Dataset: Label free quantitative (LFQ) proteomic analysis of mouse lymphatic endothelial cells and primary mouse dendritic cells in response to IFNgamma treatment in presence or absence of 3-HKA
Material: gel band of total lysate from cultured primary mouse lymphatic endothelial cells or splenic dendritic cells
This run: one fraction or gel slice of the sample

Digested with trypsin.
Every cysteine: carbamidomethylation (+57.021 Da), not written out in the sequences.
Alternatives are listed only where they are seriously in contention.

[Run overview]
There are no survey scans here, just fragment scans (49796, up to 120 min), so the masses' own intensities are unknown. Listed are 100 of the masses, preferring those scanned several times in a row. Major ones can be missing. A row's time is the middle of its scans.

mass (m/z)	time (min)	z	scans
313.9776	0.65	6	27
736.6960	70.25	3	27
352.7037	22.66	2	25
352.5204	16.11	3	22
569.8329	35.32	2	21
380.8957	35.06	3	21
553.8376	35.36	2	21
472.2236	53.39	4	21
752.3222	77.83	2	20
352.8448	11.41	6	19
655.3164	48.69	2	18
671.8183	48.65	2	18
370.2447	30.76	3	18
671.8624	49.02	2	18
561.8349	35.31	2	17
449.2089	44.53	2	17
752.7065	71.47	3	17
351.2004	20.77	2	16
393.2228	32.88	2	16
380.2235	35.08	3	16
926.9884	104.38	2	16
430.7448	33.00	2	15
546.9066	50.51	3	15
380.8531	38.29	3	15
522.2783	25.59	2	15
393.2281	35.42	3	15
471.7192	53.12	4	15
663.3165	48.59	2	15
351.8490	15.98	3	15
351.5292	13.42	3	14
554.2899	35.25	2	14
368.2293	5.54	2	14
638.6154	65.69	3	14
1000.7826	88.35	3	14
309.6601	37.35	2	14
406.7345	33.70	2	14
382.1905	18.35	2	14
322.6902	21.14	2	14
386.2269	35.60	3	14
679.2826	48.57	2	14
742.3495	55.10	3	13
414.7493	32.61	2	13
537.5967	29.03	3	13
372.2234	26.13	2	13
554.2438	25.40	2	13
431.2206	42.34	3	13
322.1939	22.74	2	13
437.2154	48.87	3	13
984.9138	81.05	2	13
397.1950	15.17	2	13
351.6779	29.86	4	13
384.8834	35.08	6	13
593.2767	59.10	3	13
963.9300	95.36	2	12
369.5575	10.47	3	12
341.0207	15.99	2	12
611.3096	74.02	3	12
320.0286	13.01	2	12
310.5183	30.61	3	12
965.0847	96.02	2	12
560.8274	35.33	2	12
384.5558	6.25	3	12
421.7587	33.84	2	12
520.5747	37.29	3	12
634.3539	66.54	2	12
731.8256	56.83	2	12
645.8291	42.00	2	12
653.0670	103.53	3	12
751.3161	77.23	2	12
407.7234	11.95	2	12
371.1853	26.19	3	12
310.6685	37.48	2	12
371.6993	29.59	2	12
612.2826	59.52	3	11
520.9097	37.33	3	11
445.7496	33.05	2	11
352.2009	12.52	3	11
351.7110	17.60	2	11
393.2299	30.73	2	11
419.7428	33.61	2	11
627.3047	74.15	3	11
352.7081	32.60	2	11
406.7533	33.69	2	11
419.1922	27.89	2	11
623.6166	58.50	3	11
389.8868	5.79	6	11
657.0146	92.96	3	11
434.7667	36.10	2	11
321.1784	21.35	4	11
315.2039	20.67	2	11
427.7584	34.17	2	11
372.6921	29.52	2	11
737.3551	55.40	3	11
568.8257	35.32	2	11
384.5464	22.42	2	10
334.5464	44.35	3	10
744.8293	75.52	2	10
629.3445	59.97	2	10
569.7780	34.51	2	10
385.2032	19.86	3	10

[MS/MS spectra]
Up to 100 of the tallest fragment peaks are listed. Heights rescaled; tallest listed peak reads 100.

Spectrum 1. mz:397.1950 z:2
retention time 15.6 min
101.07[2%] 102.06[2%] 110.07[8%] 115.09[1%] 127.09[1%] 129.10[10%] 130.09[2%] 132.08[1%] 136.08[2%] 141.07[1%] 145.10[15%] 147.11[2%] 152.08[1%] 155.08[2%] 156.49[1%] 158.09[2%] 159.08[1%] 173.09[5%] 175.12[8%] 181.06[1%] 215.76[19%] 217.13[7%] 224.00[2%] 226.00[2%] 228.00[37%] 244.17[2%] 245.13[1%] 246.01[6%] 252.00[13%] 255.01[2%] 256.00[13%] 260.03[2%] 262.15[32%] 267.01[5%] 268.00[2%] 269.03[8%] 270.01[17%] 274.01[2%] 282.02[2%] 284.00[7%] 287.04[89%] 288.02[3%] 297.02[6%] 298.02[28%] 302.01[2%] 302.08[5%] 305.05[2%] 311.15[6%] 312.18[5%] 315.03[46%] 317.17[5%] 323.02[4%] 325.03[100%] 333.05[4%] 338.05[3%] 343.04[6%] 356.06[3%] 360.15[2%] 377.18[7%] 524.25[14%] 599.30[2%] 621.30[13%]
Top hit: TAPFDSR
Confidence in the match: 99%
Close rivals: none
Interpreted peaks:
175.12 y1+
262.15 y2+
377.18 y3+
524.25 y4+
621.30 y5+
311.15 y5++
173.09 b2+
158.09 y1-NH3+
245.13 y2-NH3+
360.15 y3-NH3+
155.08 b2-H2O+
145.10 a2+

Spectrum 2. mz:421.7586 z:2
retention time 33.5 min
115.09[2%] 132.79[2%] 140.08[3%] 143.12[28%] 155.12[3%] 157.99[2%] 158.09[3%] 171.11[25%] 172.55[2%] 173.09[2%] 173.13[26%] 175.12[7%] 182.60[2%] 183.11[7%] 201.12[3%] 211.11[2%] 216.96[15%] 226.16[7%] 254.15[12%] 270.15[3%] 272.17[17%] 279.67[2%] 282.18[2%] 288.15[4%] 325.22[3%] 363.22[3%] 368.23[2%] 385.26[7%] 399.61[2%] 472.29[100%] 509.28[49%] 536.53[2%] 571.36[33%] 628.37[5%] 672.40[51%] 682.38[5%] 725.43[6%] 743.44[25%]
Top hit: VATVSLPR
Confidence in the match: 99%
Close rivals: none
Interpreted peaks:
175.12 y1+
272.17 y2+
385.26 y3+
472.29 y4+
672.40 y6+
743.44 y7+
171.11 b2+
158.09 y1-NH3+
368.23 y3-NH3+
725.43 y7-H2O+
363.22 y7-H2O++
254.15 b3-H2O+
143.12 a2+
173.09 int(AT)
173.13 int(TV-CO)
183.11 int(TV-H2O)
201.12 int(TV)
270.15 int(TVS-H2O)
288.15 int(TVS)

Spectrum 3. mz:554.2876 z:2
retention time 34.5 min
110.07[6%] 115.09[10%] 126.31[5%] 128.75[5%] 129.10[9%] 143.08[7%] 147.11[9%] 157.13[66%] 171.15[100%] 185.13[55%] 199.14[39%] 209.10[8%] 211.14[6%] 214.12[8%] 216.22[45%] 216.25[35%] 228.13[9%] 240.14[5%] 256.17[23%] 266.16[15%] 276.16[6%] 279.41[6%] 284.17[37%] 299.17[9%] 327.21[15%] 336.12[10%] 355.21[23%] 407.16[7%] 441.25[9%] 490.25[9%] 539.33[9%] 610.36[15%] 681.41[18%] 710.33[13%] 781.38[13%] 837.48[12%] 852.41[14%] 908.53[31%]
Top hit: ALAAAGYDVEK
Confidence in the match: 99%
Close rivals: none
Interpreted peaks:
147.11 y1+
276.16 y2+
490.25 y4+
710.33 y6+
781.38 y7+
852.41 y8+
185.13 b2+
256.17 b3+
327.21 b4+
129.10 y1-H2O+
157.13 a2+
214.12 int(AAA)
336.12 int(GYD)
407.16 int(AGYD)
Apparently also in the isolation window: VVAGVAAALAHK, 2+, precursor 553.84. Ions: b2+ 199.14, y2+ 284.17, y3+ 355.21, y5+ 539.33, y6+ 610.36, y7+ 681.41, y10+ 908.53

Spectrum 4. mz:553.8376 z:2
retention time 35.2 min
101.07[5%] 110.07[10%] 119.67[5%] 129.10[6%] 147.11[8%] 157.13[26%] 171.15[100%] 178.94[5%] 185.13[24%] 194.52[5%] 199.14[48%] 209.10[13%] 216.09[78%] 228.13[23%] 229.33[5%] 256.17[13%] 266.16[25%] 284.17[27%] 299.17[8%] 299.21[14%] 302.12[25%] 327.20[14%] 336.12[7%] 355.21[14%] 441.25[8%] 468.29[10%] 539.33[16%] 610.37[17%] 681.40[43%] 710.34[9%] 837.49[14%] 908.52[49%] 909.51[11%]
Top hit: VVAGVAAALAHK
Confidence in the match: 99%
Close rivals: none
Interpreted peaks:
147.11 y1+
284.17 y2+
355.21 y3+
468.29 y4+
539.33 y5+
610.37 y6+
681.40 y7+
837.49 y9+
908.52 y10+
199.14 b2+
327.20 b4+
129.10 y1-H2O+
266.16 y2-H2O+
171.15 a2+
299.21 a4+
157.13 int(AL-CO)
185.13 int(AL)
209.10 int(AH)
228.13 int(VAG)
256.17 int(AAL)
299.17 int(AGVA)
110.07 immonium H

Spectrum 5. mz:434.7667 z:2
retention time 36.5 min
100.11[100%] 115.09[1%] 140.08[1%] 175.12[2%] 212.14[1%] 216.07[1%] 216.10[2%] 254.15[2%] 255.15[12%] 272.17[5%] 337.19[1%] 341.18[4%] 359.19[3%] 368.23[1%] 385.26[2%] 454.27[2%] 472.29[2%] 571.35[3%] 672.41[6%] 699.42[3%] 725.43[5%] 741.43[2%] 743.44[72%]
Top hit: LSPVISPR
Confidence in the match: 85%
Close rivals: none
Interpreted peaks:
175.12 y1+
272.17 y2+
472.29 y4+
571.35 y5+
255.15 y2-NH3+
454.27 y4-H2O+

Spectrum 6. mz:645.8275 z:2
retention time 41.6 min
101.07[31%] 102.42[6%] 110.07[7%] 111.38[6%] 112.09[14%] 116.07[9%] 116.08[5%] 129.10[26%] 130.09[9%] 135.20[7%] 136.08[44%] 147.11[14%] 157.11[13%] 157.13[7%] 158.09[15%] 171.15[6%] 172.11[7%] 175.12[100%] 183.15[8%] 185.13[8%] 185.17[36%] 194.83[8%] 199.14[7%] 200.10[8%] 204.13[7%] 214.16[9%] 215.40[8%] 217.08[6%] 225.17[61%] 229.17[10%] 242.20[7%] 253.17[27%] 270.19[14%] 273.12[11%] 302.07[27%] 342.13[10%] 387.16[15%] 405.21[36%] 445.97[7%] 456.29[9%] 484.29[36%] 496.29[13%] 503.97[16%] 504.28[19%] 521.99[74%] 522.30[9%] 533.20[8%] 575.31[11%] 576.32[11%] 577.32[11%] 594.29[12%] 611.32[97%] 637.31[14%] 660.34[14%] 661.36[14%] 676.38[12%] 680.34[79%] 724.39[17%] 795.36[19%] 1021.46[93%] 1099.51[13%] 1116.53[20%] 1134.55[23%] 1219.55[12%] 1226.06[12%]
Top hit: RLPEDLYNDR
Confidence in the match: 99%
Close rivals: none
Interpreted peaks:
175.12 y1+
680.34 y5+
795.36 y6+
1021.46 y8+
1134.55 y9+
270.19 b2+
496.29 b4+
611.32 b5+
724.39 b6+
1116.53 b9+
157.11 y1-H2O+
158.09 y1-NH3+
273.12 y2-NH3+
387.16 y3-NH3+
253.17 b2-NH3+
594.29 b5-NH3+
1099.51 b9-NH3+
242.20 a2+
637.31 prec-NH3++
342.13 int(PED)
112.09 immonium R-NH3
136.08 immonium Y

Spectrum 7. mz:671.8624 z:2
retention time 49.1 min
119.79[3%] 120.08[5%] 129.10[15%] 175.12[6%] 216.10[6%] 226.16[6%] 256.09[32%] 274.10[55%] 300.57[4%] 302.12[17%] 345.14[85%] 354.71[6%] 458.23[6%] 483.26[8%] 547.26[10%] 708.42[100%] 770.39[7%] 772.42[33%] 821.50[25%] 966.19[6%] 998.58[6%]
Top hit: (+42.01)-SSGALLPKPQM(+15.99)R
Confidence in the match: 99%
Close rivals: none
Interpreted peaks:
175.12 y1+
547.26 y4+
772.42 y6+
998.58 y8+
274.10 b3+
345.14 b4+
458.23 b5+
708.42 y6-CH4SO+
821.50 y7-CH4SO+
256.09 b3-H2O+
216.10 int(SGA)
226.16 int(PK)

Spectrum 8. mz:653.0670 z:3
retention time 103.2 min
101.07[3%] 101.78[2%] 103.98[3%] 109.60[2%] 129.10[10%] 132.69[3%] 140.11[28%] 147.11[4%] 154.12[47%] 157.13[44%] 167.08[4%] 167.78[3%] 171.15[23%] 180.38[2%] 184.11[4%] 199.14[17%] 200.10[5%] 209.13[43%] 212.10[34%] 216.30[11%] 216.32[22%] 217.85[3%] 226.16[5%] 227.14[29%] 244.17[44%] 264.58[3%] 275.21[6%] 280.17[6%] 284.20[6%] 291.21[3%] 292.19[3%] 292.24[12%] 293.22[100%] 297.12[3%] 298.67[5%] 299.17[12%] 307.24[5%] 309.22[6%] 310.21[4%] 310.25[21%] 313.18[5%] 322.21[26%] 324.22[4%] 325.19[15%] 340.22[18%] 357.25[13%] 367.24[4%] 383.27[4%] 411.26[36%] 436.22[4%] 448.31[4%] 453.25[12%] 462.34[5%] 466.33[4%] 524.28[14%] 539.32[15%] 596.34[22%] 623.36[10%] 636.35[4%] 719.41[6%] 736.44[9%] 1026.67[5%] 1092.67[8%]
Top hit: (+26.02)-VTIAQGGVLPNIQAVLLPK
Confidence in the match: 90%
Close rivals: none
Interpreted peaks:
147.11 y1+
244.17 y2+
357.25 y3+
1092.67 y10+
227.14 b2+
340.22 b3+
411.26 b4+
539.32 b5+
596.34 b6+
129.10 y1-H2O+
226.16 y2-H2O+
209.13 b2-H2O+
322.21 b3-H2O+
199.14 a2+
383.27 a4+
284.20 int(AVL)
299.17 int(QAV)
310.21 int(VLP)
325.19 int(LPN)
453.25 int(PNIQ)
524.28 int(PNIQA)
101.07 immonium Q

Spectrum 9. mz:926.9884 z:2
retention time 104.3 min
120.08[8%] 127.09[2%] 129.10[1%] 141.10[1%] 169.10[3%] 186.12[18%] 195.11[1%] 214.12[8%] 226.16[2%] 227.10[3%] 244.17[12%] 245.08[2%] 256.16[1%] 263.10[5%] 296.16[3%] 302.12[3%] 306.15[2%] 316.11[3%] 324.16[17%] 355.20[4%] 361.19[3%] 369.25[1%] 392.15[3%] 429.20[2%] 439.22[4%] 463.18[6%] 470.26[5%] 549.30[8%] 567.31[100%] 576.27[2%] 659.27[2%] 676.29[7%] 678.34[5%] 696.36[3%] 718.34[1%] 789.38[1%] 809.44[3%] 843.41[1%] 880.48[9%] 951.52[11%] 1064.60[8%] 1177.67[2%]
Top hit: NVFDEAILAALEPPEPK
Confidence in the match: 99%
Close rivals: none
Interpreted peaks:
244.17 y2+
470.26 y4+
567.31 y5+
696.36 y6+
809.44 y7+
880.48 y8+
951.52 y9+
1064.60 y10+
1177.67 y11+
214.12 b2+
361.19 b3+
676.29 b6+
789.38 b7+
129.10 y1-H2O+
226.16 y2-H2O+
355.20 y3-H2O+
549.30 y5-H2O+
678.34 y6-H2O+
659.27 b6-NH3+
186.12 a2+
195.11 int(PP)
227.10 int(EP)
245.08 int(DE)
256.16 int(LAA)
263.10 int(FD)
306.15 int(EPP-H2O)
316.11 int(DEA)
324.16 int(EPP)
369.25 int(AILA)
392.15 int(FDE)
429.20 int(DEAI)
463.18 int(FDEA)
120.08 immonium F

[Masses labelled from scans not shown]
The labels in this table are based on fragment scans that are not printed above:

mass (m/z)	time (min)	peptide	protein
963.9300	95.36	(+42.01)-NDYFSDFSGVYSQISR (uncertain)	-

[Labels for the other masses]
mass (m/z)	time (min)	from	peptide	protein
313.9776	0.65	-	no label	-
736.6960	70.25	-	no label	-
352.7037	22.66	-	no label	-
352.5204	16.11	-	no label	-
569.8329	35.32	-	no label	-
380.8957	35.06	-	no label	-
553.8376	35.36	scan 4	VVAGVAAALAHK	a variant or close relative of Hbb-b1
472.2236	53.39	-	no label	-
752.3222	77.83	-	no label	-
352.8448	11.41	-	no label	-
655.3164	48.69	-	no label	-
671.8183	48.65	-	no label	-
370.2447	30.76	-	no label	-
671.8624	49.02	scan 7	(+42.01)-SSGALLPKPQM(+15.99)R	Cox6c
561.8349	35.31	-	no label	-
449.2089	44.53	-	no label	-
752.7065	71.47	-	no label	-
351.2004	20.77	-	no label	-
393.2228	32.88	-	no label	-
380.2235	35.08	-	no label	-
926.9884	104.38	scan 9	NVFDEAILAALEPPEPK	Cdc42
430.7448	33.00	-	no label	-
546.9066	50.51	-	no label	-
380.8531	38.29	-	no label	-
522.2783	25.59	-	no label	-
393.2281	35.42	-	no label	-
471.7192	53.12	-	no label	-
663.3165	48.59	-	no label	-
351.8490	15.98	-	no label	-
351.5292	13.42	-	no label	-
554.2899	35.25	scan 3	ALAAAGYDVEK	H1-2 (or a close relative)
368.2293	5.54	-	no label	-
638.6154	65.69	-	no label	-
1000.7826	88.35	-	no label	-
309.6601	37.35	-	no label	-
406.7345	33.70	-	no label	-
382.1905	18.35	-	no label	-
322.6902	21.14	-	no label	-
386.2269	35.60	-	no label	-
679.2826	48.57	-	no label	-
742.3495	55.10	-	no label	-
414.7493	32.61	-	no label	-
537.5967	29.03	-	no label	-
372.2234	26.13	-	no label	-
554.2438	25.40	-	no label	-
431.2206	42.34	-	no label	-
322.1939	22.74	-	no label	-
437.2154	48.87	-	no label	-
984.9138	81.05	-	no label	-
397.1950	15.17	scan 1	TAPFDSR	Cox6b1
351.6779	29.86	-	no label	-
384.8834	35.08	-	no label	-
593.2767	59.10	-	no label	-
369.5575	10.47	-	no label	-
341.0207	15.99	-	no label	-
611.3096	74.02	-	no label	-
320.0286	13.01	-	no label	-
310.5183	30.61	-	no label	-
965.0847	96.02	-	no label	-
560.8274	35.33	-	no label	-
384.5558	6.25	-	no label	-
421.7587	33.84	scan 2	VATVSLPR	Trypsin (P00761) of Sus scrofa, a contaminant
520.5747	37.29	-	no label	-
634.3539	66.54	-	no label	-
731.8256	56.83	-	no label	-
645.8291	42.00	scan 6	RLPEDLYNDR	Uqcrb
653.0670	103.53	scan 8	(+26.02)-VTIAQGGVLPNIQAVLLPK	H2ac4 (or a close relative)
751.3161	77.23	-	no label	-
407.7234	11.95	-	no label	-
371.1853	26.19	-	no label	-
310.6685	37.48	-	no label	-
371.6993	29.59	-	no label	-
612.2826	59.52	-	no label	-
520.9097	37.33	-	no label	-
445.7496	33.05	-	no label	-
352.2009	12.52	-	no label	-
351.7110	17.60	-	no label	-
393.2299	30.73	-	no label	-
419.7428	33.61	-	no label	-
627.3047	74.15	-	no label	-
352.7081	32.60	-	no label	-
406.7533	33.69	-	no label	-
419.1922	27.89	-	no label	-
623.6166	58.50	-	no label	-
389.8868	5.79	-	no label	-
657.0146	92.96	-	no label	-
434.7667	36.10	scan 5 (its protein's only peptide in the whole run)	LSPVISPR	Pde4d (rests on one peptide)
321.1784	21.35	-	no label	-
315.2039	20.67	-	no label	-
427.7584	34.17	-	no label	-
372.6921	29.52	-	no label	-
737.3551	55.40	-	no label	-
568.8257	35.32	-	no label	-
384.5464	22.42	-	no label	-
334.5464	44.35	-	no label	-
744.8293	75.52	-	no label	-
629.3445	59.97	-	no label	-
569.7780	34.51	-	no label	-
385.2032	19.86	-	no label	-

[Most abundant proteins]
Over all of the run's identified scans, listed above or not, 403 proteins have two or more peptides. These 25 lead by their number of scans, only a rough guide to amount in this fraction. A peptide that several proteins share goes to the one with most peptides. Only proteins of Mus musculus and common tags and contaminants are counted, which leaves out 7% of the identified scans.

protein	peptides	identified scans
Trypsin (P00761, Sus scrofa), a common contaminant	17	136
Profilin-1 (Pfn1, P62962)	17	134
Hemoglobin subunit beta-1 (Hbb-b1, P02088)	17	107
Ubiquitin-ribosomal protein eS31 fusion protein (Rps27a, P62983) (or a close relative)	5	91
Cofilin-1 (Cfl1, P18760)	22	75
Peptidyl-prolyl cis-trans isomerase A (Ppia, P17742)	15	47
Transgelin-2 (Tagln2, Q9WVA4)	13	44
Histone H1.2 (H1-2, P15864)	12	41
Hemoglobin subunit alpha (Hba, P01942)	9	40
Histone H4 (H4c1, P62806)	8	39
Cell division control protein 42 homolog (Cdc42, P60766)	11	37
Coactosin-like protein (Cotl1, Q9CQI6)	15	36
Nucleoside diphosphate kinase B (Nme2, Q01768)	10	35
Actin, cytoplasmic 2 (Actg1, P63260)	15	34
Peroxiredoxin-1 (Prdx1, P35700)	13	34
Histone H2A type 1-B (H2ac4, C0HKE1) (or a close relative)	6	34
Hemoglobin fetal subunit beta (P02081, Bos taurus), a common contaminant	12	33
Cytochrome c oxidase subunit 6C (Cox6c, Q9CPQ1)	5	32
10 kDa heat shock protein, mitochondrial (Hspe1, Q64433)	8	31
Cytochrome b-c1 complex subunit 7 (Uqcrb, Q9D855)	7	31
Transforming protein RhoA (Rhoa, Q9QUI0)	13	30
ATP synthase peripheral stalk subunit OSCP, mitochondrial (Atp5po, Q9DB20)	12	30
Ferritin light chain 1 (Ftl1, P29391)	10	30
Keratin, type I cytoskeletal 10 (KRT10, P13645, Homo sapiens), a common contaminant	19	28
Protein S100-A4 (S100a4, P07091)	10	28